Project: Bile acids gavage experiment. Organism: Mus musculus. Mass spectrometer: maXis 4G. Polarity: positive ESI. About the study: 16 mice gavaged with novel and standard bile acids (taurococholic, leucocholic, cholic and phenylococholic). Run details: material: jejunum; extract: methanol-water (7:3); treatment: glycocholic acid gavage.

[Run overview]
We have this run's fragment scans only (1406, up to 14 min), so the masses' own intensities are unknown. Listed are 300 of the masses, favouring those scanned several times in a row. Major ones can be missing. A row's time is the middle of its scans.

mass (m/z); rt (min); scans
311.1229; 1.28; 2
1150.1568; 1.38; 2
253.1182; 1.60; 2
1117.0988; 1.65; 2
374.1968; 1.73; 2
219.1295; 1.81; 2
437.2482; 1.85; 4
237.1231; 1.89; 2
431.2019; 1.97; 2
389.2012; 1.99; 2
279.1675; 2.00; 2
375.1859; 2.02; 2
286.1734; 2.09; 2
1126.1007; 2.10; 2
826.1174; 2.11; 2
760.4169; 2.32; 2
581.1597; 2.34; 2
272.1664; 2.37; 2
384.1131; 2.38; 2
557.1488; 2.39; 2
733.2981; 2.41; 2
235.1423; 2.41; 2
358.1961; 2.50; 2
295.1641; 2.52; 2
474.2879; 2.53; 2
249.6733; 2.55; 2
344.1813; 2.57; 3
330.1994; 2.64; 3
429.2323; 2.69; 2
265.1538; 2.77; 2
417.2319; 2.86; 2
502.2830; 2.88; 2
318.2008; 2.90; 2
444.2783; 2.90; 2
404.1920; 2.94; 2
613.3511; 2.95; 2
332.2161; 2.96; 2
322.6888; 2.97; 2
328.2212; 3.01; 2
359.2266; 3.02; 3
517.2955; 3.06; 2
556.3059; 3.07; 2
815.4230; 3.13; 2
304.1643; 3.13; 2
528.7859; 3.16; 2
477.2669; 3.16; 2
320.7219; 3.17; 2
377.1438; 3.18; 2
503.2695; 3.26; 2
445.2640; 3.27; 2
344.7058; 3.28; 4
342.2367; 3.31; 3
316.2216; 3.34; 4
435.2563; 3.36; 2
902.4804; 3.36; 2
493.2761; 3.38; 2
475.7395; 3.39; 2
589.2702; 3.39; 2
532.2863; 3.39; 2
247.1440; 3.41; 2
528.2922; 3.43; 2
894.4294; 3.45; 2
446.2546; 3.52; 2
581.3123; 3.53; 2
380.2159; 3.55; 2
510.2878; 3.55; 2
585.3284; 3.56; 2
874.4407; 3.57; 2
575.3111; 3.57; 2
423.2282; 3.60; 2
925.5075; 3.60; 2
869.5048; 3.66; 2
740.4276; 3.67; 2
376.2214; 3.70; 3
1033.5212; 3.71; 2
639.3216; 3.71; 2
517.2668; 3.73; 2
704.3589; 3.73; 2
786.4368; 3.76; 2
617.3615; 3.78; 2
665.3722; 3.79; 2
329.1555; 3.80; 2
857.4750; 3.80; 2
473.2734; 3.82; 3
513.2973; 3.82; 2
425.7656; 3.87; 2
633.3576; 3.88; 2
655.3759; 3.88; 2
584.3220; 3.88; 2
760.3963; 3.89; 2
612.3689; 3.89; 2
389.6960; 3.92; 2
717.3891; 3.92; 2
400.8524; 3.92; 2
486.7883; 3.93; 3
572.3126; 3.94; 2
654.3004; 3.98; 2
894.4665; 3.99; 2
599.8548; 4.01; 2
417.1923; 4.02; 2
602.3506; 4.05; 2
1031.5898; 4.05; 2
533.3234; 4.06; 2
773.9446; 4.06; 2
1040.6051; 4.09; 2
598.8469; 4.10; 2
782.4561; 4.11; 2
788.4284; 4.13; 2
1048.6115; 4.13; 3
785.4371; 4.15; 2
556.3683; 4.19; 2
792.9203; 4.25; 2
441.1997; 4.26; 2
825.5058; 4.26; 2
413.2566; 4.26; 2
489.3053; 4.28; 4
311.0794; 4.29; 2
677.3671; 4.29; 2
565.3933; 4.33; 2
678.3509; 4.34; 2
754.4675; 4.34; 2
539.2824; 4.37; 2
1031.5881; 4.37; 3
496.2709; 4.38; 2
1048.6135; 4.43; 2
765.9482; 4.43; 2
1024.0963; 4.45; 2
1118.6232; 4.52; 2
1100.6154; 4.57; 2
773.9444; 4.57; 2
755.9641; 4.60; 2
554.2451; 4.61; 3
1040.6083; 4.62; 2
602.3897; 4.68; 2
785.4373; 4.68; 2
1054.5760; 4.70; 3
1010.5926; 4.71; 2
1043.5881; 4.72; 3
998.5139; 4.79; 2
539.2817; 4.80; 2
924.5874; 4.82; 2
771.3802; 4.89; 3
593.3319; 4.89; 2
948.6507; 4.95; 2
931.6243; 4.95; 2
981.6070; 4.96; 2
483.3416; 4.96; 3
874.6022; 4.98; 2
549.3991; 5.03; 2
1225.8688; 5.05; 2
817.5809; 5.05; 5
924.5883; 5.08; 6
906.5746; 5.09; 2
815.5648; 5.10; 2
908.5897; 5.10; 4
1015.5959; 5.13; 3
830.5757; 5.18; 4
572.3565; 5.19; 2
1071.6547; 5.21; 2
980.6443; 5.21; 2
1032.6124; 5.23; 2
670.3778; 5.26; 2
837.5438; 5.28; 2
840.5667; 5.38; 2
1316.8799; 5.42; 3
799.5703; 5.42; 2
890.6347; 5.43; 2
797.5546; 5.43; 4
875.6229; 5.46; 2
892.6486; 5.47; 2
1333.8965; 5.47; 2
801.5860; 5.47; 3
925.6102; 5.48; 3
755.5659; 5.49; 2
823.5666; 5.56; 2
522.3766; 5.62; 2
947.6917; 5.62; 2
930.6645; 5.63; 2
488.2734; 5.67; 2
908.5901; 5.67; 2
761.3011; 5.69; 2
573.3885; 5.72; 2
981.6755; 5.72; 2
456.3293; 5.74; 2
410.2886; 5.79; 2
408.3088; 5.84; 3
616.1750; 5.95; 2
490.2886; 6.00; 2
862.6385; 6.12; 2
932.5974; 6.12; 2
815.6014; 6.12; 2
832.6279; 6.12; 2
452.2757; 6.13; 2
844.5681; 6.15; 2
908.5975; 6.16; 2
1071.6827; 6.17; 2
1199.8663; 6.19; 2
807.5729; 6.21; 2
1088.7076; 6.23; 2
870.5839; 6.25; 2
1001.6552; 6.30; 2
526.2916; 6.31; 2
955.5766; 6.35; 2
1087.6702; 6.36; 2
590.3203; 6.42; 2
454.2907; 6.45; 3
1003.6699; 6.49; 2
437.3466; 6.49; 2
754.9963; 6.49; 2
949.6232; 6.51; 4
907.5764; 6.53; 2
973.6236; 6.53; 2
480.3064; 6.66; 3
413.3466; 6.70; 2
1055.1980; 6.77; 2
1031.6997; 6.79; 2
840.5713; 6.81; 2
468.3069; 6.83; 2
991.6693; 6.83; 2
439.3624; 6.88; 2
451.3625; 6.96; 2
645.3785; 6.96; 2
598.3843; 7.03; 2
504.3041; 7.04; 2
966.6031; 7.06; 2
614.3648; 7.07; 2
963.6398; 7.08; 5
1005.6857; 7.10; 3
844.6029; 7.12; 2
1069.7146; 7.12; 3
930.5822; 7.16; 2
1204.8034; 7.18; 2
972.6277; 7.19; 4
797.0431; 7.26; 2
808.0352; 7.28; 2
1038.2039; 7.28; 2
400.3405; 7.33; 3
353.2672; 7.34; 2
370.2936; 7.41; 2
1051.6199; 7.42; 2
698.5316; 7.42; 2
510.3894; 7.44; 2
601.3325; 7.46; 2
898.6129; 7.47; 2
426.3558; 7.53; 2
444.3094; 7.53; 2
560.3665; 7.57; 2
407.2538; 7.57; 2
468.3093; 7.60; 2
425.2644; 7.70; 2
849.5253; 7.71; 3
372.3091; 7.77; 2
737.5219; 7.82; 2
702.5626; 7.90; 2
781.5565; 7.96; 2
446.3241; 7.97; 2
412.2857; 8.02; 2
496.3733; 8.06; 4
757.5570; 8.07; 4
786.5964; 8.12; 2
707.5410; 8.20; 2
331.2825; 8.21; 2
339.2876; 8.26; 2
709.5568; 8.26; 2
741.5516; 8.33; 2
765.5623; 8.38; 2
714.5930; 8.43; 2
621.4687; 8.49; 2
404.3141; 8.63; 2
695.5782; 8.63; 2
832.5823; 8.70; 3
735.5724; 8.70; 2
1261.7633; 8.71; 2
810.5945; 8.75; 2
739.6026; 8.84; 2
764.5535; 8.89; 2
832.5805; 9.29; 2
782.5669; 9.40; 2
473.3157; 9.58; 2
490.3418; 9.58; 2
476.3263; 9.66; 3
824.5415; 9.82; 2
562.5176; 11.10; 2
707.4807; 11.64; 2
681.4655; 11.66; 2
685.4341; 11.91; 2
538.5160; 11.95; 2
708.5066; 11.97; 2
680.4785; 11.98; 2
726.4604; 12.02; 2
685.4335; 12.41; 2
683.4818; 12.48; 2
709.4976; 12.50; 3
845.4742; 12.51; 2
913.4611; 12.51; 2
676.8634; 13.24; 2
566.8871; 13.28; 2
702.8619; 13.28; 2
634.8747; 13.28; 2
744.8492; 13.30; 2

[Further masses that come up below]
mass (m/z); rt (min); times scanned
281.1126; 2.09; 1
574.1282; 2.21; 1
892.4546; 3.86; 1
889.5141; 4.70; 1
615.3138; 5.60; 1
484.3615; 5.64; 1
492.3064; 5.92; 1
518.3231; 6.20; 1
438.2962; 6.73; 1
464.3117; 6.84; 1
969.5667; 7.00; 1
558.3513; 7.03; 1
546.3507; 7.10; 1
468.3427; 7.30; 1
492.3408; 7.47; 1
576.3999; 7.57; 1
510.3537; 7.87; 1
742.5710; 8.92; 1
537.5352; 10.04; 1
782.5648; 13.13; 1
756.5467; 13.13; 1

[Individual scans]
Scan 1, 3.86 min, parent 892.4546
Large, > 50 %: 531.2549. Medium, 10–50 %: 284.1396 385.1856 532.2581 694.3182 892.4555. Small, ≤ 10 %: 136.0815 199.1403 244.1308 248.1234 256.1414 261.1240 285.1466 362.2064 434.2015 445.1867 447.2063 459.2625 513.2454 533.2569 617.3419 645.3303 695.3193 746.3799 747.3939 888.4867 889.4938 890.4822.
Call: [M+H]+ of C44H61N9O11; probably CC(C)C(N)C(=O)NC(C(=O)NC(Cc1ccc(O)cc1)C(=O)N1CCCC1C(=O)NC(Cc1c[nH]c2ccccc12)C(=O)NC(C(=O)NC(CCC(N)=O)C(=O)O)C(C)O)C(C)C or a near isomer. Estimated probability 0.75. Likely class: Polypeptides.

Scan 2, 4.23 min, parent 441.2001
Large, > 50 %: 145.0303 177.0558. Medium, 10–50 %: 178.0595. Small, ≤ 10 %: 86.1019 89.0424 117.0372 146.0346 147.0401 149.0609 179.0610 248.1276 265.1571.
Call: Likely Diferuloyl putrescine, COc1cc(C=CC(=O)NCCCCNC(=O)C=Cc2ccc(O)c(OC)c2)ccc1O (C24H28N2O6, [M+H]+). Estimated probability 0.85. Likely class: Cinnamic acids and derivatives.
Structure candidates for C24H28N2O6 [M+H]+, most likely first: Diferuloyl putrescine, COc1cc(C=CC(=O)NCCCCNC(=O)C=Cc2ccc(O)c(OC)c2)ccc1O, p=0.85; other, p=0.15

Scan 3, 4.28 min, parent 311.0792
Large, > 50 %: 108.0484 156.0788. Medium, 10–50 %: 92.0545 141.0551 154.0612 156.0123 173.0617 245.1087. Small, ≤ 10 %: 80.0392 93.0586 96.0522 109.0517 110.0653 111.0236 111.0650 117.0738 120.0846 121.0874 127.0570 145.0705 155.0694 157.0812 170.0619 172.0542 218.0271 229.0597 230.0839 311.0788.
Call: Likely Sulfadimethoxine, COc1cc(NS(=O)(=O)c2ccc(N)cc2)nc(OC)n1 (C12H14N4O4S, [M+H]+). Estimated probability 0.78. Likely class: Benzene and substituted derivatives.
Structure candidates for C12H14N4O4S [M+H]+, most likely first: Sulfadimethoxine, COc1cc(NS(=O)(=O)c2ccc(N)cc2)nc(OC)n1, p=0.78; Sulfadoxine, COc1ncnc(NS(=O)(=O)c2ccc(N)cc2)c1OC, p=0.08; sulphamoprine, COc1cc(OC)nc(NS(=O)(=O)c2ccc(N)cc2)n1, p=0.07; other, p=0.07

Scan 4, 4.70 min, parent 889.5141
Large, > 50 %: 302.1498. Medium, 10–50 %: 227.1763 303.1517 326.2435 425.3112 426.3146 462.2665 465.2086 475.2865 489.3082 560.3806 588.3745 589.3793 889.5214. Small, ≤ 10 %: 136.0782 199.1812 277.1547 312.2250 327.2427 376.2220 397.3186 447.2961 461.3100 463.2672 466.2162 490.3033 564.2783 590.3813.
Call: Tentatively CC(C)CC(N)C(=O)NC(CC(C)C)C(=O)NC(C(=O)NC(C(=O)NC(Cc1ccc(O)cc1)C(=O)N1CCCC1C(=O)NC(Cc1c[nH]c2ccccc12)C(=O)O)C(C)C)C(C)C or a related isomer (C47H68N8O9, [M+H]+). Estimated probability 0.65. Likely class: Polypeptides.

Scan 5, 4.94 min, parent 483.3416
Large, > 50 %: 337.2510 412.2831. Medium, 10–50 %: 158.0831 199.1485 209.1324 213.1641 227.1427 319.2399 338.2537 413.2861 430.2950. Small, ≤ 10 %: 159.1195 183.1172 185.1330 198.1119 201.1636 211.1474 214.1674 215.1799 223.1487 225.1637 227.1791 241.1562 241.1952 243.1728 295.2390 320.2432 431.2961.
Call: Fragments: 337.2510 C19H33N2O3+, 319.2399 C19H31N2O2+, 227.1427 C16H19O+, 213.1641 C16H21+. Level 2: glycocholic acid | C26H43NO6 | [M+NH4]+ | C1C(O)CCC2(C)C1CC(O)C1C2CC(O)C2(C)C(C(C)CCC(=O)NCC(=O)O)CCC12 Regioisomers cannot be ruled out by MS2. Class: Lipids and lipid-like molecules > Steroids and steroid derivatives.

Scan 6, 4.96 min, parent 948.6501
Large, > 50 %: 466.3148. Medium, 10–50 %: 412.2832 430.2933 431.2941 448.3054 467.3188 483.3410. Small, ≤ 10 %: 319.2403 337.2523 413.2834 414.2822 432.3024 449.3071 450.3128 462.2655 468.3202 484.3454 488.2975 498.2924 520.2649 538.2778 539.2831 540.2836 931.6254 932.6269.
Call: Appears at about the same time as scan 5, and the two masses fit one molecule, C26H43NO6, as [M+NH4]+ there and [2M+NH4]+ here. Likely glycocholic acid, CC(CCC(=O)NCC(=O)O)C1CCC2C3C(O)CC4CC(O)CCC4(C)C3CC(O)C12C (C26H43NO6, [2M+NH4]+). Estimated probability 0.74. Likely class: Steroids and steroid derivatives. Another ion of the same compound would help confirm this.

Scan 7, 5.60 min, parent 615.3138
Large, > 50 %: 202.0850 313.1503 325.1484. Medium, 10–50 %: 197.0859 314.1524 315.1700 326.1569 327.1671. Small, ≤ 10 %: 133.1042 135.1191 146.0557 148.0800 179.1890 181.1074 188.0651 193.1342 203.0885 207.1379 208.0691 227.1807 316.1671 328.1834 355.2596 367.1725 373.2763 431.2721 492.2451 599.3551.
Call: Peaks explained: 325.1484 C12H22N4NaO5+, 202.0850 C10H13NNaO2+. [M+Na]+ of C33H44N4O6; best candidate, uncertain: Urobilinogen, CCC1=C(C)C(Cc2[nH]c(Cc3[nH]c(CC4NC(=O)C(C)=C4CC)c(C)c3CCC(=O)O)c(CCC(=O)O)c2C)NC1=O. Estimated probability 0.53. Likely class: Tetrapyrroles and derivatives.
Structure candidates for C33H44N4O6 [M+Na]+, most likely first: Urobilinogen, CCC1=C(C)C(Cc2[nH]c(Cc3[nH]c(CC4NC(=O)C(C)=C4CC)c(C)c3CCC(=O)O)c(CCC(=O)O)c2C)NC1=O, p=0.53; CCC1=C(C)C(Cc2[nH]c(Cc3[nH]c(CC4NC(=O)C(CC)=C4C)c(C)c3CCC(=O)O)c(CCC(=O)O)c2C)NC1=O, p=0.16; other, p=0.31

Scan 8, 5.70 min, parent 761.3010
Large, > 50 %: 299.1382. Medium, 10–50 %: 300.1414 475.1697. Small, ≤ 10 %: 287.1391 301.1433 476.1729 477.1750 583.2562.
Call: Tentatively Bilirubin glucuronide, C=CC1=C(C)C(=Cc2[nH]c(Cc3[nH]c(C=C4NC(=O)C(C)=C4C=C)c(C)c3CCC(=O)O)c(CCC(=O)OC3OC(C(=O)O)C(O)C(O)C3O)c2C)NC1=O or a related isomer (C39H44N4O12, [M+H]+). Estimated probability 0.53. Likely class: Tetrapyrroles and derivatives.
Structure candidates for C39H44N4O12 [M+H]+, most likely first: Bilirubin glucuronide, C=CC1=C(C)C(=Cc2[nH]c(Cc3[nH]c(C=C4NC(=O)C(C)=C4C=C)c(C)c3CCC(=O)O)c(CCC(=O)OC3OC(C(=O)O)C(O)C(O)C3O)c2C)NC1=O, p=0.23; mono(glucosyluronic acid)bilirubin, C=CC1=C(C)C(=Cc2[nH]c(Cc3[nH]c(C=C4NC(=O)C(C)=C4C=C)c(C)c3CCC(=O)OC3OC(C(=O)O)C(O)C(O)C3O)c(CCC(=O)O)c2C)NC1=O, p=0.21; C=CC1=C(C)C(=Cc2[nH]c(Cc3[nH]c(C=C4NC(=O)C(C)=C4C=C)c(C)c3CCC(=O)O)c(CCC(=O)OC3C(O)C(O)OC(C(=O)O)C3O)c2C)NC1=O, p=0.03; C=CC1=C(C)C(=Cc2[nH]c(Cc3[nH]c(C=C4NC(=O)C(C)=C4C=C)c(C)c3CCC(=O)O)c(CCC(=O)OC3C(O)OC(C(=O)O)C(O)C3O)c2C)NC1=O, p=0.03; other, p=0.50

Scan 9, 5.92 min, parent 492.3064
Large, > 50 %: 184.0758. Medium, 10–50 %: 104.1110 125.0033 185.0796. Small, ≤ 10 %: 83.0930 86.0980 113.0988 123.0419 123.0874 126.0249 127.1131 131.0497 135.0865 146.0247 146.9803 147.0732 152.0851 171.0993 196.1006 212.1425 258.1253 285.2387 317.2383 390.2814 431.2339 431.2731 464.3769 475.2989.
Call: Tentatively the lipid LPC 16:2 (C24H46NO7P, [M+H]+). Estimated probability 0.59.

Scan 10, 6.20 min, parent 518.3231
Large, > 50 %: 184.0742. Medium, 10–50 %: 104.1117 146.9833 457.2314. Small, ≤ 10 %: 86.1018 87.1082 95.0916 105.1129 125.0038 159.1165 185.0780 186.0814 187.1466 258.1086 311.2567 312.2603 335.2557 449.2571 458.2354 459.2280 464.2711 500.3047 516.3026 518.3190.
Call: Tentatively the lipid LPC 18:3 (C26H48NO7P, [M+H]+). A better scan would help confirm this. Estimated probability 0.54.

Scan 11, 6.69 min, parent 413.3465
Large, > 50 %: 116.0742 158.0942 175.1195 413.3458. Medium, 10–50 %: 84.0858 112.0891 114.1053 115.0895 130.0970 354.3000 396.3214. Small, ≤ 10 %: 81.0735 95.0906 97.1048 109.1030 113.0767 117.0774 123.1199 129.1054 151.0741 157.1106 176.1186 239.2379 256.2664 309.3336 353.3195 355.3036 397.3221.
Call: The precursor loses H3N (ammonia) to 396.3214. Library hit: C16:0 N-Acyl Arginine; C22H44N4O3; [M+H]+; C(CCCCCC)CCCCCCCCC(=O)NC(CCCN=C(N)N)C(=O)O. Branching and double-bond position are not determined by this spectrum.

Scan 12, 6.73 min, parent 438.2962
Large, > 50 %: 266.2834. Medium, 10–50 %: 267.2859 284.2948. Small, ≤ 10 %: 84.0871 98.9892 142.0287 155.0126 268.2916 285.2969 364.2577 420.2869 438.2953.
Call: [M+H]+ of LPE O-16:1, C21H44NO6P; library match, given at the level the spectrum supports. Double-bond position and branching are not determined. (ether lysophosphatidylethanolamine)

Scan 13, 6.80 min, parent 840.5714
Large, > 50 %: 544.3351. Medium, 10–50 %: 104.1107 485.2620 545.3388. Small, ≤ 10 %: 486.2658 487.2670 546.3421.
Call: Tentatively the lipid PC 36:2;O2 (C44H84NO10P, [M+Na]+). Another ion of the same compound would help confirm this. Estimated probability 0.62.

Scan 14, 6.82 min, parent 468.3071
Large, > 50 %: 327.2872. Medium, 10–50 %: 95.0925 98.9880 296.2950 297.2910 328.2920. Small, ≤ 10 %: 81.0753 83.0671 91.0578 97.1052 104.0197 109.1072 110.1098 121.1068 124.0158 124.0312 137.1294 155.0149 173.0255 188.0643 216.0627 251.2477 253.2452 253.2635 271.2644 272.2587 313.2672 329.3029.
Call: Peaks explained: 296.2950 C19H38NO+, 272.2587 C16H34NO2+, 124.0158 C2H7NO3P+. LPE 17:0, C22H46NO7P, [M+H]+; lysophosphatidylethanolamine by its class-specific fragments. Branching and the place of the chain on the backbone are not determined.

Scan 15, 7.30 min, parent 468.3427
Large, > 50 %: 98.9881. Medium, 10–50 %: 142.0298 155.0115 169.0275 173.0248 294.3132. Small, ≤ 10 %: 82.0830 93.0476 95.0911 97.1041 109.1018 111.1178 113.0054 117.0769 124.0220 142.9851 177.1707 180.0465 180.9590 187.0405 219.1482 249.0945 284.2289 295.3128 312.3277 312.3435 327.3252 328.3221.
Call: Likely the lipid LPE O-18:0 (C23H50NO6P, [M+H]+). Estimated probability 0.87.

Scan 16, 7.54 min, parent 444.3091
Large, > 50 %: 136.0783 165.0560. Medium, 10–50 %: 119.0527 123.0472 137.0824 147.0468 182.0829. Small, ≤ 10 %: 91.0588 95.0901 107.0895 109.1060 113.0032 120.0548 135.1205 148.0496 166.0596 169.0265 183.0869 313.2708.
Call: C27H41NO4, seen as [M+H]+: FA 18:2 amide of tyrosine. Class: N-acyl amide.

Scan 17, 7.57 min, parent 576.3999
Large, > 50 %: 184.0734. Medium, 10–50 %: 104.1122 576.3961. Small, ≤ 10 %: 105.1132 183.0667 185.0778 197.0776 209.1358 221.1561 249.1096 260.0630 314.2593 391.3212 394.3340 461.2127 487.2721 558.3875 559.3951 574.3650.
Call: Likely the lipid LPC 22:2 or its isomer PC O-22:2 (C30H58NO7P, [M+H]+). Estimated probability 0.79.

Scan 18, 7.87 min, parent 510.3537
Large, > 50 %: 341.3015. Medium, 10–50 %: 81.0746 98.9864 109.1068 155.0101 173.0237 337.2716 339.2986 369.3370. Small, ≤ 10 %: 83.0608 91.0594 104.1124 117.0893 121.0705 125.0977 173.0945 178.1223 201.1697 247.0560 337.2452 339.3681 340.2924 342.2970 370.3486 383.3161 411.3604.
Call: Peaks explained: 383.3161 C23H43O4+, 369.3370 C23H45O3+, 178.1223 C11H16NO+, 155.0101 C3H8O5P+. lysophosphatidylethanolamine; LPE 20:0; C25H52NO7P; [M+H]+.

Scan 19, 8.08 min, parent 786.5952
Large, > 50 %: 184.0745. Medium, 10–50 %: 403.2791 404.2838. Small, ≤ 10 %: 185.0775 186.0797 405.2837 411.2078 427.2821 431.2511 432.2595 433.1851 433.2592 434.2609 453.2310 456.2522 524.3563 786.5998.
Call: Fragments are those of a phosphatidylcholine. Mass fits PC 36:2, C44H84NO8P, as [M+H]+.

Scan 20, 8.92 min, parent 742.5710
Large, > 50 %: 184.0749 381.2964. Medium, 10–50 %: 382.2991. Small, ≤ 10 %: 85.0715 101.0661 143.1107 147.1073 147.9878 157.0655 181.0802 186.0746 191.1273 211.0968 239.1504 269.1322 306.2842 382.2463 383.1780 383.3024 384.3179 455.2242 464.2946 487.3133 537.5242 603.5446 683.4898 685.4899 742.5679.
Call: ether phosphatidylcholine; PC O-34:3; C42H80NO7P; [M+H]+. Only the total of carbons and double bonds is known.

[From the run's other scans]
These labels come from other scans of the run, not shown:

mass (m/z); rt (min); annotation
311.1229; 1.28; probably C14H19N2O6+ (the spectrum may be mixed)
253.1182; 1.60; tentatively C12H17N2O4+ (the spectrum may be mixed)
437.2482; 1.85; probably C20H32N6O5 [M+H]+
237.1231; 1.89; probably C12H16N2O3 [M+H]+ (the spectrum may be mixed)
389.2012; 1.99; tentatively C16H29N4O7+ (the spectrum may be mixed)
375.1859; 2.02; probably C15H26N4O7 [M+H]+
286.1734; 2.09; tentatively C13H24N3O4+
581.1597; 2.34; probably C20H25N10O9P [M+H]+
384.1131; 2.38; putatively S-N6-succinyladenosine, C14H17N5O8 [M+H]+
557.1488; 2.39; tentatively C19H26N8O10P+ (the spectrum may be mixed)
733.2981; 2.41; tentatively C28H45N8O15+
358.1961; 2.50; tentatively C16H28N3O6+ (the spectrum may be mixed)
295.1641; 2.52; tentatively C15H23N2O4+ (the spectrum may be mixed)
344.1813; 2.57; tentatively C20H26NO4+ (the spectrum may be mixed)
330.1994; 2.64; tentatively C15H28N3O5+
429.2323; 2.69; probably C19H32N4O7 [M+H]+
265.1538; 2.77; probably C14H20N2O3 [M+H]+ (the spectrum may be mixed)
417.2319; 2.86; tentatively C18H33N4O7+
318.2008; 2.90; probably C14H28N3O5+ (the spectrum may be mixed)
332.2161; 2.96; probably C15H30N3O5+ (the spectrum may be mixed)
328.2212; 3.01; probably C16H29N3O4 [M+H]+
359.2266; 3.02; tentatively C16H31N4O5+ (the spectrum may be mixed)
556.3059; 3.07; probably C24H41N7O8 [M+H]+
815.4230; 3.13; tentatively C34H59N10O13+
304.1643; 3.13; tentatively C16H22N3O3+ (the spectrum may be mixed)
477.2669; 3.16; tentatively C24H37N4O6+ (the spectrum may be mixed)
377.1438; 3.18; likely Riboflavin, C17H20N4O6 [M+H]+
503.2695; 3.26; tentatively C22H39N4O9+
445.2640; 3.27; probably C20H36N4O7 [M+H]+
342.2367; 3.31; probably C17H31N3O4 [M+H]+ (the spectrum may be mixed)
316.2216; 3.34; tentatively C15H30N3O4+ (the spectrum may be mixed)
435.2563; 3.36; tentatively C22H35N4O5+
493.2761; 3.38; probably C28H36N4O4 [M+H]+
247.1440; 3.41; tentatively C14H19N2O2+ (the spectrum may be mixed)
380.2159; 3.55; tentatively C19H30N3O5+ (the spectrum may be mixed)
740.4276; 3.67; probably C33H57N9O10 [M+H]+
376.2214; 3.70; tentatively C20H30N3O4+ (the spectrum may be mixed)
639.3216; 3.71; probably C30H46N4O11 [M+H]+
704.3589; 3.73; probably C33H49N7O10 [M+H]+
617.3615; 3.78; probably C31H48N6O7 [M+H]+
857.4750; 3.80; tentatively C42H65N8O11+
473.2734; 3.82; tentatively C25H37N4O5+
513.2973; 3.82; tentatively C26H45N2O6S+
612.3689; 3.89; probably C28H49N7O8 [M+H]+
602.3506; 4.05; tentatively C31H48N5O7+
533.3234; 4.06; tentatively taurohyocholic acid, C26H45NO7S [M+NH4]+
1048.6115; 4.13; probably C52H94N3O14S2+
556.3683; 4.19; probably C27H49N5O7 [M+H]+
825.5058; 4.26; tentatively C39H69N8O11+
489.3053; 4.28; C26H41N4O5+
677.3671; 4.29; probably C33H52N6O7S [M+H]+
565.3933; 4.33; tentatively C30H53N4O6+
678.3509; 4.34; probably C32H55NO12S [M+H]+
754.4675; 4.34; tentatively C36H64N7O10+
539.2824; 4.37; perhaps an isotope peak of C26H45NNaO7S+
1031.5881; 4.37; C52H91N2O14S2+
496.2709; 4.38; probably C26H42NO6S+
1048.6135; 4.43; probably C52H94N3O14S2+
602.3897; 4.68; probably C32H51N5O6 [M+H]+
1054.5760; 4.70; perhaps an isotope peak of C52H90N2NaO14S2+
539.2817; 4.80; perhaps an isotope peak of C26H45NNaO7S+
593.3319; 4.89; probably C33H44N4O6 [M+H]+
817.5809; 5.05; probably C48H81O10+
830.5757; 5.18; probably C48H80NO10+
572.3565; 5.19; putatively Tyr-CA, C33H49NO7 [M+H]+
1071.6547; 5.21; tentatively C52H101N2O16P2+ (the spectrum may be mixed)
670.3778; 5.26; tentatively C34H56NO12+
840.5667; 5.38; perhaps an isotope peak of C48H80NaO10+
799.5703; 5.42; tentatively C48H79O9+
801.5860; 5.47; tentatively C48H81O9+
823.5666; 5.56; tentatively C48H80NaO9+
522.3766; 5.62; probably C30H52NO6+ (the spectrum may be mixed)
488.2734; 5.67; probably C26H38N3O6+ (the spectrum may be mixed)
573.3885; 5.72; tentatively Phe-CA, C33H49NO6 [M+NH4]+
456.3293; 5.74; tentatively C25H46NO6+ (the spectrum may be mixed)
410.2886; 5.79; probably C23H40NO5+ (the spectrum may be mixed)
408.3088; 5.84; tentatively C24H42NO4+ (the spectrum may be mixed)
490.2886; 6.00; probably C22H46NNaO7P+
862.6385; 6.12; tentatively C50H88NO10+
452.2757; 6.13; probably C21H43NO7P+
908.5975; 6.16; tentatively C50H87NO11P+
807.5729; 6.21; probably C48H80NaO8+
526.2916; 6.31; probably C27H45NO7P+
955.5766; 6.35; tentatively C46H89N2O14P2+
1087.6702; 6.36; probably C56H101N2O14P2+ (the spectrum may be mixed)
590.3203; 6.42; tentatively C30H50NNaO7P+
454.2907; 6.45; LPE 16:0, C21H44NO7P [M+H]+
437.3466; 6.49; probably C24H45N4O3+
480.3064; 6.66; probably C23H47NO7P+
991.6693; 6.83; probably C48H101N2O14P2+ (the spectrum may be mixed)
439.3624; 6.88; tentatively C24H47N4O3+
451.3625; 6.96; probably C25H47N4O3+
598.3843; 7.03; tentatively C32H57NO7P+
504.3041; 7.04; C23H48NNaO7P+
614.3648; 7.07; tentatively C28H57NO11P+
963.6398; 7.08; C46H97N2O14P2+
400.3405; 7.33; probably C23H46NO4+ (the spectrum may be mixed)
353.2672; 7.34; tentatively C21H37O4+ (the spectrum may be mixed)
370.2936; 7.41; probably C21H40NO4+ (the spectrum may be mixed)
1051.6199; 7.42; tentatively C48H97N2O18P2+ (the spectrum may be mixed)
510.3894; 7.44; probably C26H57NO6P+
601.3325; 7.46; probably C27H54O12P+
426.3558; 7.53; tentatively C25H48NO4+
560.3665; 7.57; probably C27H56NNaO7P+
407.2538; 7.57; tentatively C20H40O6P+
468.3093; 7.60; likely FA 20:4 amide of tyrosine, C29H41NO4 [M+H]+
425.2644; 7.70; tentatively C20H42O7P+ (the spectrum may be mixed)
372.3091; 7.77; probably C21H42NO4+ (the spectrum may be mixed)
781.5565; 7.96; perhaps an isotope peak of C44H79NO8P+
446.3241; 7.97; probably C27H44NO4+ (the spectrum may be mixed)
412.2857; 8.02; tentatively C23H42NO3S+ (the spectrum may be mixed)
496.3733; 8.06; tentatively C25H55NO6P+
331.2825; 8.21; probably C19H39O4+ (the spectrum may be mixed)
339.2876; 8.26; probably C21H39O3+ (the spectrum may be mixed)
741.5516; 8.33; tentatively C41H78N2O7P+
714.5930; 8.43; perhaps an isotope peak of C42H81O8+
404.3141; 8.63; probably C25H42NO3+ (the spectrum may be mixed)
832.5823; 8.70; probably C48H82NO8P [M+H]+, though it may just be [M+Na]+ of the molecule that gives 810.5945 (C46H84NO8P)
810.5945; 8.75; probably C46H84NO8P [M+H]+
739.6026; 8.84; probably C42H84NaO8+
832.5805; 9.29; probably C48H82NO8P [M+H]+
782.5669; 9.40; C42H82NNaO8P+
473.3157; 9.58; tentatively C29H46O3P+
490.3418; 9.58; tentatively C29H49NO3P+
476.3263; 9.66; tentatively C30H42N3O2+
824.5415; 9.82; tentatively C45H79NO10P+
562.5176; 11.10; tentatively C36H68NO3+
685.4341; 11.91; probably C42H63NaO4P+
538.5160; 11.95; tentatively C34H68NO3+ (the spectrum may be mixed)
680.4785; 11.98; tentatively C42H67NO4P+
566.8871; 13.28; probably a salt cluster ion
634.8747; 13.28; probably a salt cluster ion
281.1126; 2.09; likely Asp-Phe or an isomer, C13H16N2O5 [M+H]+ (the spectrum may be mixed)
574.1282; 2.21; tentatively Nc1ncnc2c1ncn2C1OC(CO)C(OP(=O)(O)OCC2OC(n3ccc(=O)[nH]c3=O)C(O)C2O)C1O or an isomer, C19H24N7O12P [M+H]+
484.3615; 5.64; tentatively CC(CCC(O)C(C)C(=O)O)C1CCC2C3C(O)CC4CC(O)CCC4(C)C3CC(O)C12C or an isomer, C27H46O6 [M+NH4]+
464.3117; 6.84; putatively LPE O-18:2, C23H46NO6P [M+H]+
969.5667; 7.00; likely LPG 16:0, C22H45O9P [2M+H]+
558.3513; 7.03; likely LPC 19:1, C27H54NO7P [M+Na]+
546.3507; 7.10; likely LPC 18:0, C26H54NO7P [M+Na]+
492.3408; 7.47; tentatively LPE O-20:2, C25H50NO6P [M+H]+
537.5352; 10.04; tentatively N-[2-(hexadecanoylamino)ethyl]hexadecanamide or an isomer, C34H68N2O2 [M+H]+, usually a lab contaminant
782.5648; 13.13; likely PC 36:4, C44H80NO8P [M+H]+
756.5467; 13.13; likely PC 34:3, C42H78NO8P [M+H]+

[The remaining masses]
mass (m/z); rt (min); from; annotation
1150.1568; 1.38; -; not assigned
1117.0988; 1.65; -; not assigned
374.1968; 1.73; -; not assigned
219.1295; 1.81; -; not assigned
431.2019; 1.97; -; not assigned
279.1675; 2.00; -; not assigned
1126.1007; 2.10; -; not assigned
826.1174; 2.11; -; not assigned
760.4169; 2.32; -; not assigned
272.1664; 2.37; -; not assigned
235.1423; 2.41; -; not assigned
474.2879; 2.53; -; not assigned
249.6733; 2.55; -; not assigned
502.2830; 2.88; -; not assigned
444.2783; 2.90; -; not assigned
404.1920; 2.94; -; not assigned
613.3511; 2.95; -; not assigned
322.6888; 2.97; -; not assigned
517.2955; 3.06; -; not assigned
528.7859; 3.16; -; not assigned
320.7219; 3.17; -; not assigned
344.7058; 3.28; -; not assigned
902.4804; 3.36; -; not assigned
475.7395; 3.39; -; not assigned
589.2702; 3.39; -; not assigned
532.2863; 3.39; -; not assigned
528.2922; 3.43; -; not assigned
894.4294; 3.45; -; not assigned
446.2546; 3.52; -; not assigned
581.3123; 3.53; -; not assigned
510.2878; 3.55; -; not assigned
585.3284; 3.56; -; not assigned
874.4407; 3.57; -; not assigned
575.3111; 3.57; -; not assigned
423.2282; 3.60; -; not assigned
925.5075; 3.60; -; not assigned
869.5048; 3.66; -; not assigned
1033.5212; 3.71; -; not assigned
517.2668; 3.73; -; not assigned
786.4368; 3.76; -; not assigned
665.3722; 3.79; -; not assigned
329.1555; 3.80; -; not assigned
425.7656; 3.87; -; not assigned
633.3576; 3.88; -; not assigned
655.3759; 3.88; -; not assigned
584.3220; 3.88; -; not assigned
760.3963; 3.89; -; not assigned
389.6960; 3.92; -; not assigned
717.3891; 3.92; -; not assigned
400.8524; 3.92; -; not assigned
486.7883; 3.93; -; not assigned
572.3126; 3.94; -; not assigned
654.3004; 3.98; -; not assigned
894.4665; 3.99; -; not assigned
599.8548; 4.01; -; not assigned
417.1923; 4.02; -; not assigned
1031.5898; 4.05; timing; probably [2M+H]+ of the molecule that gives 533.3234 (tentatively taurohyocholic acid)
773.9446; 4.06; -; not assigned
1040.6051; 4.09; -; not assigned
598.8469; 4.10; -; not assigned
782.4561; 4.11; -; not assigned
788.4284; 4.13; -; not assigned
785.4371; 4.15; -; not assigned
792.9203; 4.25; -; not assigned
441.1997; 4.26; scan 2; likely Diferuloyl putrescine, C24H28N2O6 [M+H]+
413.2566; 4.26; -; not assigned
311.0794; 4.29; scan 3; likely Sulfadimethoxine, C12H14N4O4S [M+H]+, often an added standard
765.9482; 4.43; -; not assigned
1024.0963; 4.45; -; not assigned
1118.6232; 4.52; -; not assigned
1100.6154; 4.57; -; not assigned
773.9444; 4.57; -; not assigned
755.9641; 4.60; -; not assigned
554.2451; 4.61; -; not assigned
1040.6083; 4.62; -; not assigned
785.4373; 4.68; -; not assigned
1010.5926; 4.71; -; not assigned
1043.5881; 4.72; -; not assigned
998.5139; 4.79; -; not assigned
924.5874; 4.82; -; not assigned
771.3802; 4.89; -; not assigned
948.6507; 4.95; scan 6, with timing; probably [2M+NH4]+ of the molecule that gives 483.3416 (putatively glycocholic acid)
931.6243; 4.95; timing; probably [2M+H]+ of the molecule that gives 483.3416 (putatively glycocholic acid)
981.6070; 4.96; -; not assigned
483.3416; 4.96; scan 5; putatively glycocholic acid, C26H43NO6 [M+NH4]+
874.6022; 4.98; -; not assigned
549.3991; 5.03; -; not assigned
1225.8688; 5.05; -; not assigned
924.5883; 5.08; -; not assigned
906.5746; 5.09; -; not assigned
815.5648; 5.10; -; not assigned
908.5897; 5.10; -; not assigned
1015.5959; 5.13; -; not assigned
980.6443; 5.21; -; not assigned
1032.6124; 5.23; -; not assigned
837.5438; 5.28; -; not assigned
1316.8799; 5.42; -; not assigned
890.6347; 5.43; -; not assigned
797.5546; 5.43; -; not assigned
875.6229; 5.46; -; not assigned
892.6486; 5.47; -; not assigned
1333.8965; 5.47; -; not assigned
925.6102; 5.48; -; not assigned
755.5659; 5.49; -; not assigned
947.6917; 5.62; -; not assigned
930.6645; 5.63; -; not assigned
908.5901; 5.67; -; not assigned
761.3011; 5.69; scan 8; tentatively Bilirubin glucuronide or an isomer, C39H44N4O12 [M+H]+
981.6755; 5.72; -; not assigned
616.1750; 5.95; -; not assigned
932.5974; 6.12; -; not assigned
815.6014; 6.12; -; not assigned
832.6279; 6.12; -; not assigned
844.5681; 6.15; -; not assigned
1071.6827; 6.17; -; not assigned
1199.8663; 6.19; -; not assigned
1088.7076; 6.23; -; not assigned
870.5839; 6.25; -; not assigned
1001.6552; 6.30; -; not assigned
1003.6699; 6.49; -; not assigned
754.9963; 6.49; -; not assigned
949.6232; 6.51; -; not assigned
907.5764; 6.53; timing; probably [2M+H]+ of the molecule that gives 454.2907 (LPE 16:0)
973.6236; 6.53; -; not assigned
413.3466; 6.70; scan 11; putatively C16:0 N-Acyl Arginine or an isomer, C22H44N4O3 [M+H]+
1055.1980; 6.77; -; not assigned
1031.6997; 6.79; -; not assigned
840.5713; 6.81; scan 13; tentatively PC 36:2;O2, C44H84NO10P [M+Na]+
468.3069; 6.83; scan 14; LPE 17:0, C22H46NO7P [M+H]+
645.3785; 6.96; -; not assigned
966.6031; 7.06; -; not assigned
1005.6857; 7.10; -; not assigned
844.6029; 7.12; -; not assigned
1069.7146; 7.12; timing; probably [2M+Na]+ of the molecule that gives 546.3507 (likely LPC 18:0)
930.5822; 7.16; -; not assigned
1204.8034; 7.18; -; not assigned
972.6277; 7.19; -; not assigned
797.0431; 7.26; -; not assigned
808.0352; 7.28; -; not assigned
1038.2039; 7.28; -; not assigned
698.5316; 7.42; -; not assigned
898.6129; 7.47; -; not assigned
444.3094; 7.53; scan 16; putatively FA 18:2 amide of tyrosine, C27H41NO4 [M+H]+
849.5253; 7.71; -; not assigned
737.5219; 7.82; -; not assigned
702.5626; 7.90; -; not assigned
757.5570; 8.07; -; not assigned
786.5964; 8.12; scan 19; PC 36:2, C44H84NO8P [M+H]+
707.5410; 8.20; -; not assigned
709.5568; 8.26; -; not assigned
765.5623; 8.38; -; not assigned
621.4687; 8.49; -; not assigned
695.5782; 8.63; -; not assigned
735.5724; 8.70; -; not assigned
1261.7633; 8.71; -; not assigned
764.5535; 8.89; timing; probably [M+Na]+ of the molecule that gives 742.5710 (PC O-34:3)
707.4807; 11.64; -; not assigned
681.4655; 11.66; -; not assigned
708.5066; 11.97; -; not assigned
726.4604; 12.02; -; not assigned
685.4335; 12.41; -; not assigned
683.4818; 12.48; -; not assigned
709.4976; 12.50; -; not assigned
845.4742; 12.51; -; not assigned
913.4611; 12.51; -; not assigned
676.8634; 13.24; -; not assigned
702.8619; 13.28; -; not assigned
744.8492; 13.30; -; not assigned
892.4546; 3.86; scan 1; likely CC(C)C(N)C(=O)NC(C(=O)NC(Cc1ccc(O)cc1)C(=O)N1CCCC1C(=O)NC(Cc1c[nH]c2ccccc12)C(=O)NC(C(=O)NC(CCC(N)=O)C(=O)O)C(C)O)C(C)C or an isomer, C44H61N9O11 [M+H]+
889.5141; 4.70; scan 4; tentatively CC(C)CC(N)C(=O)NC(CC(C)C)C(=O)NC(C(=O)NC(C(=O)NC(Cc1ccc(O)cc1)C(=O)N1CCCC1C(=O)NC(Cc1c[nH]c2ccccc12)C(=O)O)C(C)C)C(C)C or an isomer, C47H68N8O9 [M+H]+
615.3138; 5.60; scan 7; tentatively Urobilinogen, C33H44N4O6 [M+Na]+
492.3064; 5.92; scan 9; tentatively LPC 16:2, C24H46NO7P [M+H]+
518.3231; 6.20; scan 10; tentatively LPC 18:3, C26H48NO7P [M+H]+
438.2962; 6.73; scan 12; putatively LPE O-16:1, C21H44NO6P [M+H]+
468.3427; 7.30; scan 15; likely LPE O-18:0, C23H50NO6P [M+H]+
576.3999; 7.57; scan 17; likely LPC 22:2 or its isomer PC O-22:2, C30H58NO7P [M+H]+
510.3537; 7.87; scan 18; LPE 20:0, C25H52NO7P [M+H]+
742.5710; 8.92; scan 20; PC O-34:3, C42H80NO7P [M+H]+

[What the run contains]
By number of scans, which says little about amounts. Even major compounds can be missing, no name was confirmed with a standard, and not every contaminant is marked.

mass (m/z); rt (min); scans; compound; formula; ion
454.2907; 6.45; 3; LPE 16:0; C21H44NO7P; [M+H]+
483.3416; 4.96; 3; putatively glycocholic acid; C26H43NO6; [M+NH4]+
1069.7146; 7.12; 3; likely LPC 18:0; C26H54NO7P; probably [2M+Na]+
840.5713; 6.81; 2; tentatively PC 36:2;O2; C44H84NO10P; [M+Na]+
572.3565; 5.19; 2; putatively Tyr-CA; C33H49NO7; [M+H]+
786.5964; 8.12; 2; PC 36:2; C44H84NO8P; [M+H]+
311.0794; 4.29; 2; likely Sulfadimethoxine, often an added standard; C12H14N4O4S; [M+H]+
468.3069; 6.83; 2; LPE 17:0; C22H46NO7P; [M+H]+
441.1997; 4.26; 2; likely Diferuloyl putrescine; C24H28N2O6; [M+H]+
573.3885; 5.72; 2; tentatively Phe-CA; C33H49NO6; [M+NH4]+
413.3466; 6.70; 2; putatively C16:0 N-Acyl Arginine or an isomer; C22H44N4O3; [M+H]+
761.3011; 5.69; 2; tentatively Bilirubin glucuronide or an isomer; C39H44N4O12; [M+H]+
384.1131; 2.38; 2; putatively S-N6-succinyladenosine; C14H17N5O8; [M+H]+
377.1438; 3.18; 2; likely Riboflavin; C17H20N4O6; [M+H]+
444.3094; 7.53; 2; putatively FA 18:2 amide of tyrosine; C27H41NO4; [M+H]+
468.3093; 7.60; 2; likely FA 20:4 amide of tyrosine; C29H41NO4; [M+H]+
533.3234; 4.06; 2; tentatively taurohyocholic acid; C26H45NO7S; [M+NH4]+
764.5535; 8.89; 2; PC O-34:3; C42H80NO7P; probably [M+Na]+
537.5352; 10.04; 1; tentatively N-[2-(hexadecanoylamino)ethyl]hexadecanamide or an isomer, usually a lab contaminant; C34H68N2O2; [M+H]+
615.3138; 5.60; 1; tentatively Urobilinogen; C33H44N4O6; [M+Na]+
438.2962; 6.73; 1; putatively LPE O-16:1; C21H44NO6P; [M+H]+
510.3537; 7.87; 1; LPE 20:0; C25H52NO7P; [M+H]+
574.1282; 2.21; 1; tentatively Nc1ncnc2c1ncn2C1OC(CO)C(OP(=O)(O)OCC2OC(n3ccc(=O)[nH]c3=O)C(O)C2O)C1O or an isomer; C19H24N7O12P; [M+H]+
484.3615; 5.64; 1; tentatively CC(CCC(O)C(C)C(=O)O)C1CCC2C3C(O)CC4CC(O)CCC4(C)C3CC(O)C12C or an isomer; C27H46O6; [M+NH4]+
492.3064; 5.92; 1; tentatively LPC 16:2; C24H46NO7P; [M+H]+
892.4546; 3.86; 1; likely CC(C)C(N)C(=O)NC(C(=O)NC(Cc1ccc(O)cc1)C(=O)N1CCCC1C(=O)NC(Cc1c[nH]c2ccccc12)C(=O)NC(C(=O)NC(CCC(N)=O)C(=O)O)C(C)O)C(C)C or an isomer; C44H61N9O11; [M+H]+
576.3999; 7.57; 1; likely LPC 22:2 or its isomer PC O-22:2; C30H58NO7P; [M+H]+
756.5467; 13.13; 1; likely PC 34:3; C42H78NO8P; [M+H]+
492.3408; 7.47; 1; tentatively LPE O-20:2; C25H50NO6P; [M+H]+
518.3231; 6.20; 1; tentatively LPC 18:3; C26H48NO7P; [M+H]+
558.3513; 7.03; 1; likely LPC 19:1; C27H54NO7P; [M+Na]+
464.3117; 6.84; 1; putatively LPE O-18:2; C23H46NO6P; [M+H]+
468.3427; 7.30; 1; likely LPE O-18:0; C23H50NO6P; [M+H]+
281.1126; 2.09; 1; likely Asp-Phe or an isomer (the spectrum may be mixed); C13H16N2O5; [M+H]+
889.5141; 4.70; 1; tentatively CC(C)CC(N)C(=O)NC(CC(C)C)C(=O)NC(C(=O)NC(C(=O)NC(Cc1ccc(O)cc1)C(=O)N1CCCC1C(=O)NC(Cc1c[nH]c2ccccc12)C(=O)O)C(C)C)C(C)C or an isomer; C47H68N8O9; [M+H]+
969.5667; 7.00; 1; likely LPG 16:0; C22H45O9P; [2M+H]+
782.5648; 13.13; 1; likely PC 36:4; C44H80NO8P; [M+H]+